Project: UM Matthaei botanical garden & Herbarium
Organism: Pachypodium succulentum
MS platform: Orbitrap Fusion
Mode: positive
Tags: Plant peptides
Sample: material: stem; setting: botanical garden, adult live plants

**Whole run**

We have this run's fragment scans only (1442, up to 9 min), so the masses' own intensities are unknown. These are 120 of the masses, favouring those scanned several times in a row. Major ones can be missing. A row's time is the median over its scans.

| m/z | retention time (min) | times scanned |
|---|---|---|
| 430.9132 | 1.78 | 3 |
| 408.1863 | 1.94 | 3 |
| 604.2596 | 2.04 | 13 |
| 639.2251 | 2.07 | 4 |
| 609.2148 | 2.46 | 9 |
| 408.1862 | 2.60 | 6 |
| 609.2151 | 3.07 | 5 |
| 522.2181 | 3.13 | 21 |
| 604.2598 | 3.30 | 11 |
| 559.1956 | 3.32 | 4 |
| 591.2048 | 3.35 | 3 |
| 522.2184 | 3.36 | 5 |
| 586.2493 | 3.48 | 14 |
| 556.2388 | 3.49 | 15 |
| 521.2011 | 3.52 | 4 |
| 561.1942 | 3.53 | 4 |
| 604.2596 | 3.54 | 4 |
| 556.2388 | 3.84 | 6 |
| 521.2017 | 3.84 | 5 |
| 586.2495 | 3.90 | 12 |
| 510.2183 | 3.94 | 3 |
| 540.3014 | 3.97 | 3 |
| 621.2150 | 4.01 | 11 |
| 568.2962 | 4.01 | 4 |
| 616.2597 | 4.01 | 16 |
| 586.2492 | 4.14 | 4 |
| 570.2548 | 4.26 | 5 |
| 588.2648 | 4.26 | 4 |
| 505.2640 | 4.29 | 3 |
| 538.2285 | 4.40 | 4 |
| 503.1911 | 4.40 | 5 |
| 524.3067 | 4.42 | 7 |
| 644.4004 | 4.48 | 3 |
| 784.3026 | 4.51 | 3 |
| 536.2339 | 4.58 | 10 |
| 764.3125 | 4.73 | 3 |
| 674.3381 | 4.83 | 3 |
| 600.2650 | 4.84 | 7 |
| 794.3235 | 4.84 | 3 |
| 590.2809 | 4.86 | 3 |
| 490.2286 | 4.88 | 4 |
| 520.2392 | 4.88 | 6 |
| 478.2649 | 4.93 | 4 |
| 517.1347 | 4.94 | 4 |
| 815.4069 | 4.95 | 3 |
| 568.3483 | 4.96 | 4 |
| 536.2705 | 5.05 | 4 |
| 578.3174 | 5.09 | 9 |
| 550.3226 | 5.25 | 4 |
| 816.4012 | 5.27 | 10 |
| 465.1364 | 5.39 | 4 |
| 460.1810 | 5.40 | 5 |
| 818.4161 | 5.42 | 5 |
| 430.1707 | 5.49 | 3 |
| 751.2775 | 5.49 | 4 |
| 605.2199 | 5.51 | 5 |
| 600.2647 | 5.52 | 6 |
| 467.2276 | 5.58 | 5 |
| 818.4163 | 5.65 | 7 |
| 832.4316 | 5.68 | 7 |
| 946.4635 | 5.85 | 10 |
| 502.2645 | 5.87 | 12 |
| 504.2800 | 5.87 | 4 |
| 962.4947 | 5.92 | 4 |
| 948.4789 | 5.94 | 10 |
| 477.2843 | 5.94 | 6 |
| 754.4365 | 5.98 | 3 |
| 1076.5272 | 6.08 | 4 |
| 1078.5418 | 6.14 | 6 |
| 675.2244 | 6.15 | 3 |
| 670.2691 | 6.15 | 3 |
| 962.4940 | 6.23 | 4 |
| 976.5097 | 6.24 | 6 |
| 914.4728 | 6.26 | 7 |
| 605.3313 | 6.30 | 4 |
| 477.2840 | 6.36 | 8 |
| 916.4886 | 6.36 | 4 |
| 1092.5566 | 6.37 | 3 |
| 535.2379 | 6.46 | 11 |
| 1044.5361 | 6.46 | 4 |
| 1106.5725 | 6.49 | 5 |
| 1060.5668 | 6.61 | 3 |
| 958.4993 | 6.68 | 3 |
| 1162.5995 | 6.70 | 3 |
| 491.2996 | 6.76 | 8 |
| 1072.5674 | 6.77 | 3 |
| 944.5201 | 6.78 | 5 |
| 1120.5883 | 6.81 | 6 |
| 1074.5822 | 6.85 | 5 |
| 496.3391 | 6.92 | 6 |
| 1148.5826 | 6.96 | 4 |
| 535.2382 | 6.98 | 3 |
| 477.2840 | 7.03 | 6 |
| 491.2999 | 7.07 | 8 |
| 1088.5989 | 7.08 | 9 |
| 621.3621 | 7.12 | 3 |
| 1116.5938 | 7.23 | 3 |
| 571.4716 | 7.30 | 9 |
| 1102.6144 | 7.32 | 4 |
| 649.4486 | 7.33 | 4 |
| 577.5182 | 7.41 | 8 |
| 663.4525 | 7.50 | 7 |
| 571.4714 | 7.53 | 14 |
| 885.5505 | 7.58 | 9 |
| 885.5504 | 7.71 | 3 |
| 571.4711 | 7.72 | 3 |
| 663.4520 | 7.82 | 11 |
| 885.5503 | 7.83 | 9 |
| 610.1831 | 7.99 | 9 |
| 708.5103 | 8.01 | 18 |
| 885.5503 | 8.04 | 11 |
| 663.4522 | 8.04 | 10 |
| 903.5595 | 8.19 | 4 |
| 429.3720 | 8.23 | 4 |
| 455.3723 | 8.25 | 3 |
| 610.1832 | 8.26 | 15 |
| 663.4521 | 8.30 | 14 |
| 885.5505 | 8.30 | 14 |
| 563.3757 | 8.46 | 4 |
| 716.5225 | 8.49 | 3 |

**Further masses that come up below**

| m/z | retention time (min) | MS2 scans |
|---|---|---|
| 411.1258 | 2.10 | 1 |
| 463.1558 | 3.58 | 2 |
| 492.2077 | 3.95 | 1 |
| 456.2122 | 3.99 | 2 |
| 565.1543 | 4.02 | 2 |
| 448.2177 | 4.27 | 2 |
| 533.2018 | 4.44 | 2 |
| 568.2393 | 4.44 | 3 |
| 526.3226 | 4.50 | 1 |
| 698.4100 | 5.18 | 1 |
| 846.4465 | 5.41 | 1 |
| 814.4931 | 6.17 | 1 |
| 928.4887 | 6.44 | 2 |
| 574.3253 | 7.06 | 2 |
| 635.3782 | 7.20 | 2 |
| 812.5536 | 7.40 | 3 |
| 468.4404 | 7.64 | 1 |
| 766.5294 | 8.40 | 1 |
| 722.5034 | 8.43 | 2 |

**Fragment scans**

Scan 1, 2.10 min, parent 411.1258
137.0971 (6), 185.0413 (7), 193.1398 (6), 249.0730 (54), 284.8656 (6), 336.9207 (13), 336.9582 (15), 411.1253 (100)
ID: Tentatively Verbenalin, COC(=O)C1=COC(OC2OC(CO)C(O)C(O)C2O)C2C(C)CC(=O)C12 or a related isomer (C17H24O10, [M+Na]+).
Peak formulas, by exact mass:
- 411.1253: precursor
- 249.0730: C11H14NaO5+
- 185.0413: C6H10NaO5+

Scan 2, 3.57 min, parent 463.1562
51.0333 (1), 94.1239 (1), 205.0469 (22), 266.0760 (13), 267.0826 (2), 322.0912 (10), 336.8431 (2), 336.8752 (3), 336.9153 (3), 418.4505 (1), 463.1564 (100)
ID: [M+Na]+ of C21H28O10; best candidate, uncertain: COc1cc(C(O)C(CO)Oc2c(OC)cc(C(O)C(O)CO)cc2OC)ccc1O. A better scan would help confirm this.
Candidates for C21H28O10 [M+Na]+, with the chance of each:
- COc1cc(C(O)C(CO)Oc2c(OC)cc(C(O)C(O)CO)cc2OC)ccc1O 58%
- other 42%
Peak formulas, by exact mass:
- 463.1564: precursor
- 267.0826: C11H16NaO6+
- 266.0760: C11H15NaO6+•
- 205.0469: C9H10NaO4+

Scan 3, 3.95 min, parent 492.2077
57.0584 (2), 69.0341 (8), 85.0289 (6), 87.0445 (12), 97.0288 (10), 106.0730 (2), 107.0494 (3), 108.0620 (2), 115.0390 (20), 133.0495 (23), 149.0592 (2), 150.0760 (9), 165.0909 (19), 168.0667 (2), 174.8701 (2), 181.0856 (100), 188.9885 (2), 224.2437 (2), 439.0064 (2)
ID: Tentatively C=CCc1cc(OC)c(O)c(OC2OC(COC3OCC(O)(CO)C3O)C(O)C(O)C2O)c1 or a related isomer (C21H30O12, [M+NH4]+). Class: Organooxygen compounds.
Peak formulas, by exact mass:
- 181.0856: C10H13O3+
- 165.0909: C10H13O2+
- 150.0760: C5H12NO4+
- 133.0495: C5H9O4+
- 115.0390: C5H7O3+
- 97.0288: C5H5O2+
- 87.0445: C4H7O2+
- 85.0289: C4H5O2+
- 69.0341: C4H5O+

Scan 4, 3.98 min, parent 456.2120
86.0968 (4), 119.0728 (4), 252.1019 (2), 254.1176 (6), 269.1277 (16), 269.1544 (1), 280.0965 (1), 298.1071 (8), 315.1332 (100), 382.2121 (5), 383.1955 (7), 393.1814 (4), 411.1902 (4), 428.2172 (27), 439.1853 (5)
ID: Tentatively Renieramide, CC(C)CC1NC(=O)C(N)Cc2ccc(O)c(c2)Oc2ccc(cc2)CC(C(=O)O)NC1=O or a related isomer (C24H29N3O6, [M+H]+). Class: Carboxylic acids and derivatives.
Peak formulas, by exact mass:
- 439.1853: C24H27N2O6+
- 428.2172: C23H30N3O5+
- 393.1814: C23H25N2O4+
- 383.1955: C22H27N2O4+
- 382.2121: C22H28N3O3+
- 315.1332: C17H19N2O4+
- 298.1071: C17H16NO4+
- 269.1277: C16H17N2O2+
- 254.1176: C16H16NO2+
- 86.0968: C5H12N+

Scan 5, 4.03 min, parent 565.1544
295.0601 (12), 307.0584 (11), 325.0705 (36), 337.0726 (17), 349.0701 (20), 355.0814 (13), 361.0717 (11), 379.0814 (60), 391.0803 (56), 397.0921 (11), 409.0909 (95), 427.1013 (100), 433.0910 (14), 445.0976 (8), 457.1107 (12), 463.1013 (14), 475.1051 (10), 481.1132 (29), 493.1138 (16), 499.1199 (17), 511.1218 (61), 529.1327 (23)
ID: [M+H]+, C26H28O14, C1(O)C(CO)OC(c2c(O)c(C3OCC(O)C(O)C3O)c(O)c3c(=O)cc(-c4ccc(O)cc4)oc23)C(O)C1O, Isoschaftoside [level 2] The spectrum does not separate it from Schaftoside (O=c1cc(-c2ccc(O)cc2)oc2c(C3OCC(O)C(O)C3O)c(O)c(C3OC(CO)C(O)C(O)C3O)c(O)c12).
Peak formulas, by exact mass:
- 529.1327: C26H25O12+
- 511.1218: C26H23O11+
- 493.1138: C26H21O10+
- 481.1132: C25H21O10+
- 463.1013: C25H19O9+
- 457.1107: C23H21O10+
- 445.0976: C18H21O13+
- 433.0910: C24H17O8+
- 427.1013: C22H19O9+
- 355.0814: C19H15O7+
- 325.0705: C18H13O6+
- 307.0584: C18H11O5+
- 295.0601: C17H11O5+

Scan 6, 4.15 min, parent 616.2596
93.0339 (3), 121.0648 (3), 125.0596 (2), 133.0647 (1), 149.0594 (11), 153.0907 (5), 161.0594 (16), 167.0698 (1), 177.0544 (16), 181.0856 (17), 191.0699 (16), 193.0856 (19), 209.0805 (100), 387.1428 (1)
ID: Tentatively COc1cc(C=CCO)cc(OC)c1OC(CO)C(O)c1cc(OC)c(OC2OC(CO)C(O)C(O)C2O)c(OC)c1 or a related isomer (C28H38O14, [M+NH4]+). Class: Lignan glycosides.
Candidates for C28H38O14 [M+NH4]+, with the chance of each:
- COc1cc(C=CCO)cc(OC)c1OC(CO)C(O)c1cc(OC)c(OC2OC(CO)C(O)C(O)C2O)c(OC)c1 11%
- COc1cc(C(O)C(COC2OC(CO)C(O)C(O)C2O)Oc2c(OC)cc(C=CCO)cc2OC)cc(OC)c1O 9%
- COc1cc(C(O)C(CO)Oc2c(OC)cc(C=CCOC3OC(CO)C(O)C(O)C3O)cc2OC)cc(OC)c1O 4%
- COc1cc(C(O)C(COC2C(O)OC(CO)C(O)C2O)Oc2c(OC)cc(C=CCO)cc2OC)cc(OC)c1O 3%
- other 73%
Peak formulas, by exact mass:
- 209.0805: C11H13O4+
- 193.0856: C11H13O3+
- 191.0699: C11H11O3+
- 181.0856: C10H13O3+
- 177.0544: C10H9O3+
- 161.0594: C10H9O2+
- 153.0907: C9H13O2+
- 149.0594: C9H9O2+

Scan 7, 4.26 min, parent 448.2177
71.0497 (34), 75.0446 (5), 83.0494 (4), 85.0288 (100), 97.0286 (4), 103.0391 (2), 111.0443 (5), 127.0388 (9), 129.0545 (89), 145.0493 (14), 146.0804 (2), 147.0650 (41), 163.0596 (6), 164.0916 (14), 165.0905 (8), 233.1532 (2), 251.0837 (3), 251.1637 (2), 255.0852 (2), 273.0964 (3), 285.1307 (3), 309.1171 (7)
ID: Tentatively CC1OC(OC2C(O)C(CO)OC(OCCc3ccccc3)C2O)C(O)C(O)C1O or a related isomer (C20H30O10, [M+NH4]+). Class: Organooxygen compounds.
Peak formulas, by exact mass:
- 309.1171: C12H21O9+
- 165.0905: C10H13O2+
- 164.0916: C6H14NO4+
- 163.0596: C6H11O5+
- 147.0650: C6H11O4+
- 129.0545: C6H9O3+
- 127.0388: C6H7O3+
- 111.0443: C6H7O2+
- 97.0286: C5H5O2+
- 85.0288: C4H5O2+
- 83.0494: C5H7O+
- 75.0446: C3H7O2+
- 71.0497: C4H7O+

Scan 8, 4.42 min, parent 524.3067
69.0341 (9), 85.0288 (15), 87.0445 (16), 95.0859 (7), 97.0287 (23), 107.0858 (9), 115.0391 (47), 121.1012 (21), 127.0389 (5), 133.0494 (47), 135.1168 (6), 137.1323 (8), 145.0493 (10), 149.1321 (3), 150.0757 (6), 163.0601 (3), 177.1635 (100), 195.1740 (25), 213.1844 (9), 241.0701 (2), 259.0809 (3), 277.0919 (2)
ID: C24H42O11, [M+NH4]+, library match (level 2). SMILES CC(O)C=CC1C(C)CC(OC2OC(COC3OCC(O)(CO)C3O)C(O)C(O)C2O)CC1(C)C Isomers are not excluded.
Peak formulas, by exact mass:
- 277.0919: C11H17O8+
- 259.0809: C11H15O7+
- 241.0701: C11H13O6+
- 213.1844: C13H25O2+
- 195.1740: C13H23O+
- 177.1635: C13H21+
- 163.0601: C6H11O5+
- 150.0757: C5H12NO4+
- 137.1323: C10H17+
- 135.1168: C10H15+
- 133.0494: C5H9O4+
- 127.0389: C6H7O3+
- 121.1012: C9H13+
- 115.0391: C5H7O3+
- 107.0858: C8H11+
- 97.0287: C5H5O2+
- 95.0859: C7H11+
- 87.0445: C4H7O2+
- 85.0288: C4H5O2+
- 69.0341: C4H5O+

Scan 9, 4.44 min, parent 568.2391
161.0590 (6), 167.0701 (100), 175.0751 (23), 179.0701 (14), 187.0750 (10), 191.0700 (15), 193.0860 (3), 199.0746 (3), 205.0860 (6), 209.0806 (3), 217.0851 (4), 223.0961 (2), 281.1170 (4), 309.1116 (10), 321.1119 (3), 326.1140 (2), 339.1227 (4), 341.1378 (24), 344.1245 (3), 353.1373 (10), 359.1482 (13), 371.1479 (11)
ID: Tentatively Scorzonoside, COc1cc(C2Oc3c(OC)cc(C=CCO)cc3C2CO)cc(OC)c1OC1OC(CO)C(O)C(O)C1O or a related isomer (C27H34O12, [M+NH4]+). Class: 2-arylbenzofuran flavonoids.
Candidates for C27H34O12 [M+NH4]+, with the chance of each:
- Scorzonoside, COc1cc(C2Oc3c(OC)cc(C=CCO)cc3C2CO)cc(OC)c1OC1OC(CO)C(O)C(O)C1O 13%
- COc1cc(C2Oc3c(OC)cc(C=CCO)cc3C2COC2OC(CO)C(O)C(O)C2O)cc(OC)c1O 4%
- other 83%
Peak formulas, by exact mass:
- 371.1479: C21H23O6+
- 359.1482: C20H23O6+
- 341.1378: C20H21O5+
- 309.1116: C19H17O4+
- 281.1170: C18H17O3+
- 217.0851: C13H13O3+
- 205.0860: C12H13O3+
- 191.0700: C11H11O3+
- 187.0750: C12H11O2+
- 179.0701: C10H11O3+
- 175.0751: C11H11O2+
- 167.0701: C9H11O3+
- 161.0590: C10H9O2+

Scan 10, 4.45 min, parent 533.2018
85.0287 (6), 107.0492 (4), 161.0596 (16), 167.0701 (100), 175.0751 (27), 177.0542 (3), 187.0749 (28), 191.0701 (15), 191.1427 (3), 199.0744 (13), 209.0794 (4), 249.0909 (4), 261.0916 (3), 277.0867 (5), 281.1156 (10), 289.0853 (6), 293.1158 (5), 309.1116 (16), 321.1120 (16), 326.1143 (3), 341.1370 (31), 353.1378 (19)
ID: Elutes with scan 9, and together they fit one molecule, C27H34O12, as [M+NH4]+ there and [M+H-H2O]+ here. Going by this scan only: Tentatively COc1cc(C2Oc3c(OC)cc(C=CCO)cc3C2COC2OC(CO)C(O)C(O)C2O)cc(OC)c1O or a related isomer (C27H34O12, [M+H-H2O]+). Class: 2-arylbenzofuran flavonoids.
Peak formulas, by exact mass:
- 353.1378: C21H21O5+
- 341.1370: C20H21O5+
- 321.1120: C20H17O4+
- 309.1116: C19H17O4+
- 293.1158: C19H17O3+
- 289.0853: C19H13O3+
- 277.0867: C18H13O3+
- 199.0744: C13H11O2+
- 191.0701: C11H11O3+
- 187.0749: C12H11O2+
- 175.0751: C11H11O2+
- 167.0701: C9H11O3+
- 161.0596: C10H9O2+
- 85.0287: C4H5O2+

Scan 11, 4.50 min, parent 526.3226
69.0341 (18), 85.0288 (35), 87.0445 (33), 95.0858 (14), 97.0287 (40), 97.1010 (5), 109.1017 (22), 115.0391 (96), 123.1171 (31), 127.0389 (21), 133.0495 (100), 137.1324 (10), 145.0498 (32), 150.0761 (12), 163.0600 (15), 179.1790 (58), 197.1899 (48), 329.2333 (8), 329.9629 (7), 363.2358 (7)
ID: Tentatively CC(O)CCC1C(C)CC(OC2OC(COC3OCC(O)(CO)C3O)C(O)C(O)C2O)CC1(C)C or a related isomer (C24H44O11, [M+NH4]+).
Peak formulas, by exact mass:
- 363.2358: C18H35O7+
- 329.2333: C18H33O5+
- 197.1899: C13H25O+
- 179.1790: C13H23+
- 163.0600: C6H11O5+
- 150.0761: C5H12NO4+
- 137.1324: C10H17+
- 133.0495: C5H9O4+
- 127.0389: C6H7O3+
- 123.1171: C9H15+
- 115.0391: C5H7O3+
- 109.1017: C8H13+
- 97.1010: C7H13+
- 97.0287: C5H5O2+
- 95.0858: C7H11+
- 87.0445: C4H7O2+
- 85.0288: C4H5O2+
- 69.0341: C4H5O+

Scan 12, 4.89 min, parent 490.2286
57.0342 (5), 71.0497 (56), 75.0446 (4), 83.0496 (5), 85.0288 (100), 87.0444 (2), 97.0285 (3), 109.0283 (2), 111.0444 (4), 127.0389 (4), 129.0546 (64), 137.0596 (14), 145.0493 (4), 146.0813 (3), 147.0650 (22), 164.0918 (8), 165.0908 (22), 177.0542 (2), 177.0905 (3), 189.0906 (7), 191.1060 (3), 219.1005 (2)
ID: Tentatively Eugenol rutinoside, C=CCc1ccc(OC2OC(COC3OC(C)C(O)C(O)C3O)C(O)C(O)C2O)c(OC)c1 or a related isomer (C22H32O11, [M+NH4]+).
Candidates for C22H32O11 [M+NH4]+, with the chance of each:
- Eugenol rutinoside, C=CCc1ccc(OC2OC(COC3OC(C)C(O)C(O)C3O)C(O)C(O)C2O)c(OC)c1 35%
- other 65%
Peak formulas, by exact mass:
- 189.0906: C12H13O2+
- 165.0908: C10H13O2+
- 164.0918: C6H14NO4+
- 147.0650: C6H11O4+
- 137.0596: C8H9O2+
- 129.0546: C6H9O3+
- 111.0444: C6H7O2+
- 85.0288: C4H5O2+
- 83.0496: C5H7O+
- 75.0446: C3H7O2+
- 71.0497: C4H7O+
- 57.0342: C3H5O+

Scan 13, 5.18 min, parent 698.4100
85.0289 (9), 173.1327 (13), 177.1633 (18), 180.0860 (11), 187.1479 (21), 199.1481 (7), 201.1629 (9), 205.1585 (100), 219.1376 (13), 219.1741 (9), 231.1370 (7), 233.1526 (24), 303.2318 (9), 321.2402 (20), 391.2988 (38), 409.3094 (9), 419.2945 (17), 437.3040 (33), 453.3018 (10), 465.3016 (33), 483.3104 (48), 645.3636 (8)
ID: Tentatively CC1(C)CCC2(C(=O)OC3OC(CO)C(O)C(O)C3O)CCC3(C)C(=CCC4C5(C)CC(O)C(O)C(C)(OC=O)C5CCC43C)C2C1O or a related isomer (C36H56O12, [M+NH4]+). Class: Prenol lipids.
Peak formulas, by exact mass:
- 645.3636: C36H53O10+
- 409.3094: C28H41O2+
- 303.2318: C20H31O2+
- 233.1526: C15H21O2+
- 231.1370: C15H19O2+
- 219.1741: C15H23O+
- 219.1376: C14H19O2+
- 205.1585: C14H21O+
- 201.1629: C15H21+
- 199.1481: C15H19+
- 187.1479: C14H19+
- 180.0860: C6H14NO5+
- 177.1633: C13H21+
- 173.1327: C13H17+
- 85.0289: C4H5O2+

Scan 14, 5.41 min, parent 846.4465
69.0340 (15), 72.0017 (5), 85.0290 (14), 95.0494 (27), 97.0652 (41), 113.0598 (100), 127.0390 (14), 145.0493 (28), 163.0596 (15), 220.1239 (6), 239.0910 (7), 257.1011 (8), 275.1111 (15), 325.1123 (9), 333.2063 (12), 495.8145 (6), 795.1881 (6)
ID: Tentatively CC1OC(OC2CCC3(C)C(CCC4C3CCC3(C)C(C5=CC(=O)OC5)CCC43O)C2)CC(O)C1OC1OC(COC2OC(CO)C(O)C(O)C2O)C(O)C(O)C1O or a related isomer (C41H64O17, [M+NH4]+). Class: Steroids and steroid derivatives.
Candidates for C41H64O17 [M+NH4]+, with the chance of each:
- CC1OC(OC2CCC3(C)C(CCC4C3CCC3(C)C(C5=CC(=O)OC5)CCC43O)C2)CC(O)C1OC1OC(COC2OC(CO)C(O)C(O)C2O)C(O)C(O)C1O 29%
- other 71%
Peak formulas, by exact mass:
- 333.2063: C20H29O4+
- 325.1123: C12H21O10+
- 275.1111: C12H19O7+
- 257.1011: C12H17O6+
- 239.0910: C12H15O5+
- 163.0596: C6H11O5+
- 127.0390: C6H7O3+
- 113.0598: C6H9O2+
- 97.0652: C6H9O+
- 95.0494: C6H7O+
- 85.0290: C4H5O2+
- 69.0340: C4H5O+

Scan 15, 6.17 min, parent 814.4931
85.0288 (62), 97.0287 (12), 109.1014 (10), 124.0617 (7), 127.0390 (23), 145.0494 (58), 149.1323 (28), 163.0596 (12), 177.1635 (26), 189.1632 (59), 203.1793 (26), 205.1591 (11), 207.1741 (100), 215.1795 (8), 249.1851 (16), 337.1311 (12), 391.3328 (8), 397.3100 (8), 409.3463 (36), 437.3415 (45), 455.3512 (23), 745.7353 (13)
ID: Tentatively Caryocaroside II-1, CC1(C)CCC2(C(=O)O)CCC3(C)C(=CCC4C5(C)CCC(OC6OC(CO)C(O)C(OC7OC(CO)C(O)C(O)C7O)C6O)C(C)(CO)C5CCC43C)C2C1 or a related isomer (C42H68O14, [M+NH4]+). Class: Prenol lipids.
Peak formulas, by exact mass:
- 455.3512: C30H47O3+
- 437.3415: C30H45O2+
- 409.3463: C29H45O+
- 397.3100: C27H41O2+
- 337.1311: C20H19NO4+•
- 249.1851: C16H25O2+
- 215.1795: C16H23+
- 207.1741: C14H23O+
- 205.1591: C14H21O+
- 203.1793: C15H23+
- 189.1632: C14H21+
- 177.1635: C13H21+
- 163.0596: C6H11O5+
- 149.1323: C11H17+
- 127.0390: C6H7O3+
- 109.1014: C8H13+
- 97.0287: C5H5O2+
- 85.0288: C4H5O2+

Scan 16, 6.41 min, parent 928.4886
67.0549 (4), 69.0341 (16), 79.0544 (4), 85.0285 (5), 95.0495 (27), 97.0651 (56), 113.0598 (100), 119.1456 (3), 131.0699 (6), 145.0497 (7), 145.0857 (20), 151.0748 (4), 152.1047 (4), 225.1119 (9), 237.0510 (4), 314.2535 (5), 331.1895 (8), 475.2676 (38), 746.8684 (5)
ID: Tentatively COC1CC(OC2CC3=CCC4C(=O)C(c5ccoc5C)CCC4C3(C)CC2O)OC(C)C1OC1CC(O)C(OC2CC(OC)C(OC3OC(CO)C(O)C(O)C3O)C(C)O2)C(C)O1 or a related isomer (C46H70O18, [M+NH4]+). Class: Organooxygen compounds.
Candidates for C46H70O18 [M+NH4]+, with the chance of each:
- COC1CC(OC2CC3=CCC4C(=O)C(c5ccoc5C)CCC4C3(C)CC2O)OC(C)C1OC1CC(O)C(OC2CC(OC)C(OC3OC(CO)C(O)C(O)C3O)C(C)O2)C(C)O1 18%
- other 82%
Peak formulas, by exact mass:
- 475.2676: C27H39O7+
- 331.1895: C20H27O4+
- 225.1119: C12H17O4+
- 145.0857: C7H13O3+
- 131.0699: C6H11O3+
- 113.0598: C6H9O2+
- 97.0651: C6H9O+
- 95.0495: C6H7O+
- 85.0285: C4H5O2+
- 69.0341: C4H5O+

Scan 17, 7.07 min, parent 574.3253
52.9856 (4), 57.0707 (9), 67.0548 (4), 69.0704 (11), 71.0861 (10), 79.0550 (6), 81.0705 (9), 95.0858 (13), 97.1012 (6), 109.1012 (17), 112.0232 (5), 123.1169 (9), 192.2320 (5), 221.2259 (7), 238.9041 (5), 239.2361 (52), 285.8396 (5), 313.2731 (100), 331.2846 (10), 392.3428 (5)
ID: A weak lead: SQMG 16:0, C25H48O11S, [M+NH4]+.
Peak formulas, by exact mass:
- 331.2846: C19H39O4+
- 313.2731: C19H37O3+
- 239.2361: C16H31O+
- 221.2259: C16H29+
- 123.1169: C9H15+
- 109.1012: C8H13+
- 97.1012: C7H13+
- 95.0858: C7H11+
- 81.0705: C6H9+
- 79.0550: C6H7+
- 71.0861: C5H11+
- 69.0704: C5H9+
- 57.0707: C4H9+

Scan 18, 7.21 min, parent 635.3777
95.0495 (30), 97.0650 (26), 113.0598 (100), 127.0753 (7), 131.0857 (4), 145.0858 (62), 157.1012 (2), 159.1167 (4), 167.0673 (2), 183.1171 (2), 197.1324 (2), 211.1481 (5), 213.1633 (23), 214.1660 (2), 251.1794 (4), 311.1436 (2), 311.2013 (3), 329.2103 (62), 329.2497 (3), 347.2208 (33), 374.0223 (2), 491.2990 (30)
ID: Tentatively COC1CC(OC2C(C)OC(OC3CCC4(C)C(=CCC5C4CCC46C(=O)OC(C)C4CCC56O)C3)CC2OC)OC(C)C1O or a related isomer (C35H54O10, [M+H]+). Class: Steroids and steroid derivatives.
Candidates for C35H54O10 [M+H]+, with the chance of each:
- COC1CC(OC2C(C)OC(OC3CCC4(C)C(=CCC5C4CCC46C(=O)OC(C)C4CCC56O)C3)CC2OC)OC(C)C1O 48%
- other 52%
Peak formulas, by exact mass:
- 491.2990: C28H43O7+
- 347.2208: C21H31O4+
- 329.2103: C21H29O3+
- 213.1633: C16H21+
- 211.1481: C16H19+
- 145.0858: C7H13O3+
- 127.0753: C7H11O2+
- 113.0598: C6H9O2+
- 97.0650: C6H9O+
- 95.0495: C6H7O+

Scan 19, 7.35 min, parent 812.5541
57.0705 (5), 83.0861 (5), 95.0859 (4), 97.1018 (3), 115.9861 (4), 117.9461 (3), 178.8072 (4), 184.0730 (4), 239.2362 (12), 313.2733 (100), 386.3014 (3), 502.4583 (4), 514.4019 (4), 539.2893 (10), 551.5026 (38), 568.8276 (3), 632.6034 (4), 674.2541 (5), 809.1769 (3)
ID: [M+NH4]+ of SQDG 16:0_16:0, C41H78O12S (rule-based lipid annotation).
Peak formulas, by exact mass:
- 551.5026: C35H67O4+
- 539.2893: C25H47O10S+
- 313.2733: C19H37O3+
- 239.2362: C16H31O+
- 83.0861: C6H11+
- 57.0705: C4H9+

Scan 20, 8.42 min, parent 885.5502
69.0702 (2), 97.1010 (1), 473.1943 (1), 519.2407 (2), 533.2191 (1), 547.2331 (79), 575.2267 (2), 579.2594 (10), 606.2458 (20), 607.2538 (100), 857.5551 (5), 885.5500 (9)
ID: Tentatively Pheophytin-b, C=Cc1c(C)c2cc3nc(c4c5[nH]c(cc6nc(cc1[nH]2)C(C=O)=C6CC)c(C)c5C(=O)C4C(=O)OC)C(CCC(=O)OCC=C(C)CCCC(C)CCCC(C)CCCC(C)C)C3C or a related isomer (C55H72N4O6, [M+H]+). Class: Tetrapyrroles and derivatives.
Peak formulas, by exact mass:
- 885.5500: precursor
- 857.5551: C54H73N4O5+
- 607.2538: C35H35N4O6+
- 606.2458: C35H34N4O6+•
- 579.2594: C34H35N4O5+
- 547.2331: C33H31N4O4+

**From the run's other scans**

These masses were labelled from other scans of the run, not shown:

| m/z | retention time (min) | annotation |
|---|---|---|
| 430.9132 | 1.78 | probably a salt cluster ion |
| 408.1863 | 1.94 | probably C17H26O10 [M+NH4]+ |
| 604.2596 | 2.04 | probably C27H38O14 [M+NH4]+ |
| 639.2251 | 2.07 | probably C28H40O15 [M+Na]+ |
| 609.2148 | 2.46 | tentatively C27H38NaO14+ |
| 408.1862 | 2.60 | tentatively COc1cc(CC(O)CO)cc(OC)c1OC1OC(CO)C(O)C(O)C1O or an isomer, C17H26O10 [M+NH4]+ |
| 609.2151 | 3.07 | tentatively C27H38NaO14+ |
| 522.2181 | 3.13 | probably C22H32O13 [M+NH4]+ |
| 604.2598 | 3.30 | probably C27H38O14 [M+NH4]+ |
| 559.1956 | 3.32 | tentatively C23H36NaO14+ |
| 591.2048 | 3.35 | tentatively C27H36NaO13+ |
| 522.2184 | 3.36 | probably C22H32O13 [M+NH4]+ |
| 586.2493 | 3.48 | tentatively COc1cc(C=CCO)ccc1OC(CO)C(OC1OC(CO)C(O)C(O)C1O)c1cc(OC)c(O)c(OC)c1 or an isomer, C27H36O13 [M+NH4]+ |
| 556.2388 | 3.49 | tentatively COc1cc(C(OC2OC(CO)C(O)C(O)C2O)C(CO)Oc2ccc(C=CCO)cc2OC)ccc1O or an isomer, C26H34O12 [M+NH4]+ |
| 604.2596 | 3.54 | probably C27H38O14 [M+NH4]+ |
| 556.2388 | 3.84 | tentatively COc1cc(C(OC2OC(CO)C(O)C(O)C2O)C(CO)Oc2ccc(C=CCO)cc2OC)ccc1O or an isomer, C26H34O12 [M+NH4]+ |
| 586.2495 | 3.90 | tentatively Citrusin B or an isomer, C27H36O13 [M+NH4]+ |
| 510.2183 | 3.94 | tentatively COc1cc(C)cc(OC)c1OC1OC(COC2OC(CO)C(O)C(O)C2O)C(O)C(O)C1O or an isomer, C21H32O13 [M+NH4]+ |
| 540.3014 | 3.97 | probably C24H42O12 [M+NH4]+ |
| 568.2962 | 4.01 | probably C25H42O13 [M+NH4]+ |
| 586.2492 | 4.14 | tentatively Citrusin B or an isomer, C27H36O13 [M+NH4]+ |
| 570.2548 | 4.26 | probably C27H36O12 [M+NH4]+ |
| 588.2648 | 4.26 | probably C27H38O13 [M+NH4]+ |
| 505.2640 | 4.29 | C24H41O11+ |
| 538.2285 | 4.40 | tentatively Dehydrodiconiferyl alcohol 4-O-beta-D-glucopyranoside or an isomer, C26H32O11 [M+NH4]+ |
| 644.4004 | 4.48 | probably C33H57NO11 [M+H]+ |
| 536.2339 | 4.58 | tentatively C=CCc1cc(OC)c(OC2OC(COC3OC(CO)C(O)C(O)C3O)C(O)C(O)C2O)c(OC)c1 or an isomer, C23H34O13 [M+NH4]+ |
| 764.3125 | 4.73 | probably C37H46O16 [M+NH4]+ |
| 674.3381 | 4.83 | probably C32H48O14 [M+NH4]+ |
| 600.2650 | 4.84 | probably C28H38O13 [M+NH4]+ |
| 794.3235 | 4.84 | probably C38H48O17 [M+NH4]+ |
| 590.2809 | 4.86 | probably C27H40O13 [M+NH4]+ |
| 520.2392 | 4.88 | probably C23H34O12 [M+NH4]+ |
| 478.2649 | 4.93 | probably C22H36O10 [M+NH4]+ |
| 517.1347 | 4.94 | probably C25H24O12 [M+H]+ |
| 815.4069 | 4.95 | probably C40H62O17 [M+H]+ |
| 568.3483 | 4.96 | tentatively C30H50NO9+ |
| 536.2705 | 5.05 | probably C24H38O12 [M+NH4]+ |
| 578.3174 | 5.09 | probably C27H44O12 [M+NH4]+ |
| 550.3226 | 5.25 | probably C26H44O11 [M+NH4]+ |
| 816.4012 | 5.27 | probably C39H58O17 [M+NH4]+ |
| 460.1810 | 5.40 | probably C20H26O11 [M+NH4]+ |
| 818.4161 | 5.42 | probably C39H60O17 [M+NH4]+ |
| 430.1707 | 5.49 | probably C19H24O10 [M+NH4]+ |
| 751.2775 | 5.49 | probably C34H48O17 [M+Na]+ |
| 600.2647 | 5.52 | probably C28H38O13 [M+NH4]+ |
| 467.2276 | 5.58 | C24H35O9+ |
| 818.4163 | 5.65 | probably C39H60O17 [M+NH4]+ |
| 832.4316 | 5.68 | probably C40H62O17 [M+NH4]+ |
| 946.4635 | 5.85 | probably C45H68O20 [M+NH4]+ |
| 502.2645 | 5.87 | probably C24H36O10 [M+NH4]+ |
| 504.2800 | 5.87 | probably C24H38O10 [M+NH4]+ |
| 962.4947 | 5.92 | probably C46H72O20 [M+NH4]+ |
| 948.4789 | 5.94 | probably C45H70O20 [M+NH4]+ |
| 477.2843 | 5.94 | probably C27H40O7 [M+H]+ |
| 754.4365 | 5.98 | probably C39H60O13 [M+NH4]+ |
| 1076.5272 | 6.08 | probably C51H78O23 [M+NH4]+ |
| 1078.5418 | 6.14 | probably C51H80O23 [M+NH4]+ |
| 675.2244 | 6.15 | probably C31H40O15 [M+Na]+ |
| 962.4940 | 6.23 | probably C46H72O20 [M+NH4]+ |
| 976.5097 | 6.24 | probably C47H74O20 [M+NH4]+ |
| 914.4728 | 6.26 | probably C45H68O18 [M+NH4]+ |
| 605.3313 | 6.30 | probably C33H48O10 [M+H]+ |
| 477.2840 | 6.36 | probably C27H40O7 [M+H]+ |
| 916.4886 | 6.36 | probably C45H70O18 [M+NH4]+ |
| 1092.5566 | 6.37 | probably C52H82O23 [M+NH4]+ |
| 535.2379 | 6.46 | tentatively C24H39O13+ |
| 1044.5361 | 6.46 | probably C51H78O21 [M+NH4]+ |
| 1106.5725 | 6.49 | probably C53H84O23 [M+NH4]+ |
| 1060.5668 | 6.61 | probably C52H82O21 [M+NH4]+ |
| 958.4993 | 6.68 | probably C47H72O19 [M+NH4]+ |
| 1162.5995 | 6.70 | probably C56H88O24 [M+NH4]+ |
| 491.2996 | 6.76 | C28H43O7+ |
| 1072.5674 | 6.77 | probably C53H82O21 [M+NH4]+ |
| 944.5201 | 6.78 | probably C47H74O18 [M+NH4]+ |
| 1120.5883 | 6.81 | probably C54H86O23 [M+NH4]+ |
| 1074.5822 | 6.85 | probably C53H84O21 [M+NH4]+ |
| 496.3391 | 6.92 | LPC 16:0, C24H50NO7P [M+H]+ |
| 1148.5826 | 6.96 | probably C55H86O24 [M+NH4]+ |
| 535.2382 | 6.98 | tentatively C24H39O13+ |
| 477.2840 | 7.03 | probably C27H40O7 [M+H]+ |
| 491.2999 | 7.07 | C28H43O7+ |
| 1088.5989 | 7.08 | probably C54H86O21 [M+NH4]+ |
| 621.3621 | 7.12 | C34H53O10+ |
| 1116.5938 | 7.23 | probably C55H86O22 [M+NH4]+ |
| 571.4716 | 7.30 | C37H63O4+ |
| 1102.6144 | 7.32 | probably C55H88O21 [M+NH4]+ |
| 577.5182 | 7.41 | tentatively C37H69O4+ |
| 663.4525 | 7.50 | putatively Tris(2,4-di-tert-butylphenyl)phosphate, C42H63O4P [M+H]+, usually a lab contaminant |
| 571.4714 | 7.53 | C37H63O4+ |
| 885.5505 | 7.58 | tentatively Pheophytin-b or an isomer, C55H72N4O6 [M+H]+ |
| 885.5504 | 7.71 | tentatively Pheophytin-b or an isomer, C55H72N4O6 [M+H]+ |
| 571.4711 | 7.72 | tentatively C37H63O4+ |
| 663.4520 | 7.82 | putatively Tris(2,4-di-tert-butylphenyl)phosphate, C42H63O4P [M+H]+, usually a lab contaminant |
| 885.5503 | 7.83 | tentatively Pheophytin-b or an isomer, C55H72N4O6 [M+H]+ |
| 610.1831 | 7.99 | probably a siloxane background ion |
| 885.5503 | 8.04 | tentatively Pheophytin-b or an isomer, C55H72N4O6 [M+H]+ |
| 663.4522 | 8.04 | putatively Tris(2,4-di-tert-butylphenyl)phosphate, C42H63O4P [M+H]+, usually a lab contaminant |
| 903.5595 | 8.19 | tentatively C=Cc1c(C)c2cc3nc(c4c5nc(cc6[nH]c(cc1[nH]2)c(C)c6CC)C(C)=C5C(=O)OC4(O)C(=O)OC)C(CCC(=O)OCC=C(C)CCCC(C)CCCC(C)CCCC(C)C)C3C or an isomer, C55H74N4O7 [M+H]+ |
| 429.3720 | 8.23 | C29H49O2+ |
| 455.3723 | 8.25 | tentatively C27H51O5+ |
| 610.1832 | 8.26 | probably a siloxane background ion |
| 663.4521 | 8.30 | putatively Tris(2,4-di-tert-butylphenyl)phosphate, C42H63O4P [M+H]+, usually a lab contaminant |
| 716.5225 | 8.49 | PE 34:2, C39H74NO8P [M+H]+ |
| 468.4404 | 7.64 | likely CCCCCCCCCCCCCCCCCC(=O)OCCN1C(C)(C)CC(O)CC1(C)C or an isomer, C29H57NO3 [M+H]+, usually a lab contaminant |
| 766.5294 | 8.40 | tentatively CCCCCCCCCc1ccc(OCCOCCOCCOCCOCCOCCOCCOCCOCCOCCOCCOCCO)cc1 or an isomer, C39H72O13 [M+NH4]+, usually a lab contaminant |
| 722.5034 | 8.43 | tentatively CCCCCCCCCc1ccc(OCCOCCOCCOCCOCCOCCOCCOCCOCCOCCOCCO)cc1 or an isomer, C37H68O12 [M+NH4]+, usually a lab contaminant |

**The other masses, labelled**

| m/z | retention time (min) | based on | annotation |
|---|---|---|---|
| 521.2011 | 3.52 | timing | probably [M+H-H2O]+ of the molecule that gives 556.2388 (C26H34O12) |
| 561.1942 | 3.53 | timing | probably [M+Na]+ of the molecule that gives 556.2388 (C26H34O12) |
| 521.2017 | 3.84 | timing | probably [M+H-H2O]+ of the molecule that gives 556.2388 (C26H34O12) |
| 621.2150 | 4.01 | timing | probably [M+Na]+ of the molecule that gives 616.2597 (C28H38O14) |
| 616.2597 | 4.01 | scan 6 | tentatively COc1cc(C=CCO)cc(OC)c1OC(CO)C(O)c1cc(OC)c(OC2OC(CO)C(O)C(O)C2O)c(OC)c1 or an isomer, C28H38O14 [M+NH4]+ |
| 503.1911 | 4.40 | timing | probably [M+H-H2O]+ of the molecule that gives 538.2285 (C26H32O11) |
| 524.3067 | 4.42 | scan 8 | putatively CC(O)C=CC1C(C)CC(OC2OC(COC3OCC(O)(CO)C3O)C(O)C(O)C2O)CC1(C)C or an isomer, C24H42O11 [M+NH4]+ |
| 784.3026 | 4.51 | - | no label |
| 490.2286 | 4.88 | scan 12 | tentatively Eugenol rutinoside or an isomer, C22H32O11 [M+NH4]+ |
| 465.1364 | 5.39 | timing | probably [M+Na]+ of the molecule that gives 460.1810 (C20H26O11) |
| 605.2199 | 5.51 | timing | probably [M+Na]+ of the molecule that gives 600.2647 (C28H38O13) |
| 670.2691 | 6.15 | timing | probably [M+NH4]+ of the molecule that gives 675.2244 (C31H40O15) |
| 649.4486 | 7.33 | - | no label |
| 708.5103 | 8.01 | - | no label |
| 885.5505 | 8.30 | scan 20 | tentatively Pheophytin-b or an isomer, C55H72N4O6 [M+H]+ |
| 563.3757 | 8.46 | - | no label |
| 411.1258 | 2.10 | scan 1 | tentatively Verbenalin or an isomer, C17H24O10 [M+Na]+ |
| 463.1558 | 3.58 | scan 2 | tentatively COc1cc(C(O)C(CO)Oc2c(OC)cc(C(O)C(O)CO)cc2OC)ccc1O, C21H28O10 [M+Na]+ |
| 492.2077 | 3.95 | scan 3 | tentatively C=CCc1cc(OC)c(O)c(OC2OC(COC3OCC(O)(CO)C3O)C(O)C(O)C2O)c1 or an isomer, C21H30O12 [M+NH4]+ |
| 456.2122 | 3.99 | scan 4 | tentatively Renieramide or an isomer, C24H29N3O6 [M+H]+ |
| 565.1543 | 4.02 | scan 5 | putatively Isoschaftoside or an isomer, C26H28O14 [M+H]+ |
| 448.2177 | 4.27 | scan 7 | tentatively CC1OC(OC2C(O)C(CO)OC(OCCc3ccccc3)C2O)C(O)C(O)C1O or an isomer, C20H30O10 [M+NH4]+ |
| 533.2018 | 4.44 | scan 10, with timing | tentatively COc1cc(C2Oc3c(OC)cc(C=CCO)cc3C2COC2OC(CO)C(O)C(O)C2O)cc(OC)c1O or an isomer, C27H34O12 [M+H-H2O]+, though it may just be [M+H-H2O]+ of the molecule that gives 568.2393 (tentatively Scorzonoside or an isomer) |
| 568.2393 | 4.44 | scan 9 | tentatively Scorzonoside or an isomer, C27H34O12 [M+NH4]+ |
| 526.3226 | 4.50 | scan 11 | tentatively CC(O)CCC1C(C)CC(OC2OC(COC3OCC(O)(CO)C3O)C(O)C(O)C2O)CC1(C)C or an isomer, C24H44O11 [M+NH4]+ |
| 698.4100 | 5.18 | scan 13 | tentatively CC1(C)CCC2(C(=O)OC3OC(CO)C(O)C(O)C3O)CCC3(C)C(=CCC4C5(C)CC(O)C(O)C(C)(OC=O)C5CCC43C)C2C1O or an isomer, C36H56O12 [M+NH4]+ |
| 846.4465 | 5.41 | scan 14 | tentatively CC1OC(OC2CCC3(C)C(CCC4C3CCC3(C)C(C5=CC(=O)OC5)CCC43O)C2)CC(O)C1OC1OC(COC2OC(CO)C(O)C(O)C2O)C(O)C(O)C1O or an isomer, C41H64O17 [M+NH4]+ |
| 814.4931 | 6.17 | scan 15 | tentatively Caryocaroside II-1 or an isomer, C42H68O14 [M+NH4]+ |
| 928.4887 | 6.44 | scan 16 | tentatively COC1CC(OC2CC3=CCC4C(=O)C(c5ccoc5C)CCC4C3(C)CC2O)OC(C)C1OC1CC(O)C(OC2CC(OC)C(OC3OC(CO)C(O)C(O)C3O)C(C)O2)C(C)O1 or an isomer, C46H70O18 [M+NH4]+ |
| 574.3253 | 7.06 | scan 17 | tentatively SQMG 16:0, C25H48O11S [M+NH4]+ |
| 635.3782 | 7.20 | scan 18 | tentatively COC1CC(OC2C(C)OC(OC3CCC4(C)C(=CCC5C4CCC46C(=O)OC(C)C4CCC56O)C3)CC2OC)OC(C)C1O or an isomer, C35H54O10 [M+H]+ |
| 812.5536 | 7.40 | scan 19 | SQDG 16:0_16:0, C41H78O12S [M+NH4]+ |

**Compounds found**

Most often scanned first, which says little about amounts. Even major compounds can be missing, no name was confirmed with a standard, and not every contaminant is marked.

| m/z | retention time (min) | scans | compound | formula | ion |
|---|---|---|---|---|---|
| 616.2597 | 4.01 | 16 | tentatively COc1cc(C=CCO)cc(OC)c1OC(CO)C(O)c1cc(OC)c(OC2OC(CO)C(O)C(O)C2O)c(OC)c1 or an isomer | C28H38O14 | [M+NH4]+ |
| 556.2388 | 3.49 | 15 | tentatively COc1cc(C(OC2OC(CO)C(O)C(O)C2O)C(CO)Oc2ccc(C=CCO)cc2OC)ccc1O or an isomer | C26H34O12 | [M+NH4]+ |
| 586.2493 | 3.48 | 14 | tentatively COc1cc(C=CCO)ccc1OC(CO)C(OC1OC(CO)C(O)C(O)C1O)c1cc(OC)c(O)c(OC)c1 or an isomer | C27H36O13 | [M+NH4]+ |
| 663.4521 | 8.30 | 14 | putatively Tris(2,4-di-tert-butylphenyl)phosphate, usually a lab contaminant | C42H63O4P | [M+H]+ |
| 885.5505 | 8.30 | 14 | tentatively Pheophytin-b or an isomer | C55H72N4O6 | [M+H]+ |
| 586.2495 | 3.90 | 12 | tentatively Citrusin B or an isomer | C27H36O13 | [M+NH4]+ |
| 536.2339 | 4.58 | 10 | tentatively C=CCc1cc(OC)c(OC2OC(COC3OC(CO)C(O)C(O)C3O)C(O)C(O)C2O)c(OC)c1 or an isomer | C23H34O13 | [M+NH4]+ |
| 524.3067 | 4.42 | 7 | putatively CC(O)C=CC1C(C)CC(OC2OC(COC3OCC(O)(CO)C3O)C(O)C(O)C2O)CC1(C)C or an isomer | C24H42O11 | [M+NH4]+ |
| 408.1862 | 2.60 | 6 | tentatively COc1cc(CC(O)CO)cc(OC)c1OC1OC(CO)C(O)C(O)C1O or an isomer | C17H26O10 | [M+NH4]+ |
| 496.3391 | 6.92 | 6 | LPC 16:0 | C24H50NO7P | [M+H]+ |
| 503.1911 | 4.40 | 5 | tentatively Dehydrodiconiferyl alcohol 4-O-beta-D-glucopyranoside or an isomer | C26H32O11 | probably [M+H-H2O]+ |
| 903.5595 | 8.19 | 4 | tentatively C=Cc1c(C)c2cc3nc(c4c5nc(cc6[nH]c(cc1[nH]2)c(C)c6CC)C(C)=C5C(=O)OC4(O)C(=O)OC)C(CCC(=O)OCC=C(C)CCCC(C)CCCC(C)CCCC(C)C)C3C or an isomer | C55H74N4O7 | [M+H]+ |
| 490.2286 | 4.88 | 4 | tentatively Eugenol rutinoside or an isomer | C22H32O11 | [M+NH4]+ |
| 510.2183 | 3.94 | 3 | tentatively COc1cc(C)cc(OC)c1OC1OC(COC2OC(CO)C(O)C(O)C2O)C(O)C(O)C1O or an isomer | C21H32O13 | [M+NH4]+ |
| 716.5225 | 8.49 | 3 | PE 34:2 | C39H74NO8P | [M+H]+ |
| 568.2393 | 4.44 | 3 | tentatively Scorzonoside or an isomer | C27H34O12 | [M+NH4]+ |
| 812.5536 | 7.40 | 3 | SQDG 16:0_16:0 | C41H78O12S | [M+NH4]+ |
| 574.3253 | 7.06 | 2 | tentatively SQMG 16:0 | C25H48O11S | [M+NH4]+ |
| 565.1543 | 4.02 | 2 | putatively Isoschaftoside or an isomer | C26H28O14 | [M+H]+ |
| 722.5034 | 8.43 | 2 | tentatively CCCCCCCCCc1ccc(OCCOCCOCCOCCOCCOCCOCCOCCOCCOCCOCCO)cc1 or an isomer, usually a lab contaminant | C37H68O12 | [M+NH4]+ |
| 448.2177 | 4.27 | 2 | tentatively CC1OC(OC2C(O)C(CO)OC(OCCc3ccccc3)C2O)C(O)C(O)C1O or an isomer | C20H30O10 | [M+NH4]+ |
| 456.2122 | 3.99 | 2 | tentatively Renieramide or an isomer | C24H29N3O6 | [M+H]+ |
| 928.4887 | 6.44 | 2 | tentatively COC1CC(OC2CC3=CCC4C(=O)C(c5ccoc5C)CCC4C3(C)CC2O)OC(C)C1OC1CC(O)C(OC2CC(OC)C(OC3OC(CO)C(O)C(O)C3O)C(C)O2)C(C)O1 or an isomer | C46H70O18 | [M+NH4]+ |
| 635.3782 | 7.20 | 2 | tentatively COC1CC(OC2C(C)OC(OC3CCC4(C)C(=CCC5C4CCC46C(=O)OC(C)C4CCC56O)C3)CC2OC)OC(C)C1O or an isomer | C35H54O10 | [M+H]+ |
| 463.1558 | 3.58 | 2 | tentatively COc1cc(C(O)C(CO)Oc2c(OC)cc(C(O)C(O)CO)cc2OC)ccc1O | C21H28O10 | [M+Na]+ |
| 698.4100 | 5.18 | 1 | tentatively CC1(C)CCC2(C(=O)OC3OC(CO)C(O)C(O)C3O)CCC3(C)C(=CCC4C5(C)CC(O)C(O)C(C)(OC=O)C5CCC43C)C2C1O or an isomer | C36H56O12 | [M+NH4]+ |
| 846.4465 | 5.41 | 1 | tentatively CC1OC(OC2CCC3(C)C(CCC4C3CCC3(C)C(C5=CC(=O)OC5)CCC43O)C2)CC(O)C1OC1OC(COC2OC(CO)C(O)C(O)C2O)C(O)C(O)C1O or an isomer | C41H64O17 | [M+NH4]+ |
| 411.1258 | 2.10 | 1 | tentatively Verbenalin or an isomer | C17H24O10 | [M+Na]+ |
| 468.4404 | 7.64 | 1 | likely CCCCCCCCCCCCCCCCCC(=O)OCCN1C(C)(C)CC(O)CC1(C)C or an isomer, usually a lab contaminant | C29H57NO3 | [M+H]+ |
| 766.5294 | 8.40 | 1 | tentatively CCCCCCCCCc1ccc(OCCOCCOCCOCCOCCOCCOCCOCCOCCOCCOCCOCCO)cc1 or an isomer, usually a lab contaminant | C39H72O13 | [M+NH4]+ |
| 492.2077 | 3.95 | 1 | tentatively C=CCc1cc(OC)c(O)c(OC2OC(COC3OCC(O)(CO)C3O)C(O)C(O)C2O)c1 or an isomer | C21H30O12 | [M+NH4]+ |
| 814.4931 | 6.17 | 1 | tentatively Caryocaroside II-1 or an isomer | C42H68O14 | [M+NH4]+ |
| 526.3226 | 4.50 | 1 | tentatively CC(O)CCC1C(C)CC(OC2OC(COC3OCC(O)(CO)C3O)C(O)C(O)C2O)CC1(C)C or an isomer | C24H44O11 | [M+NH4]+ |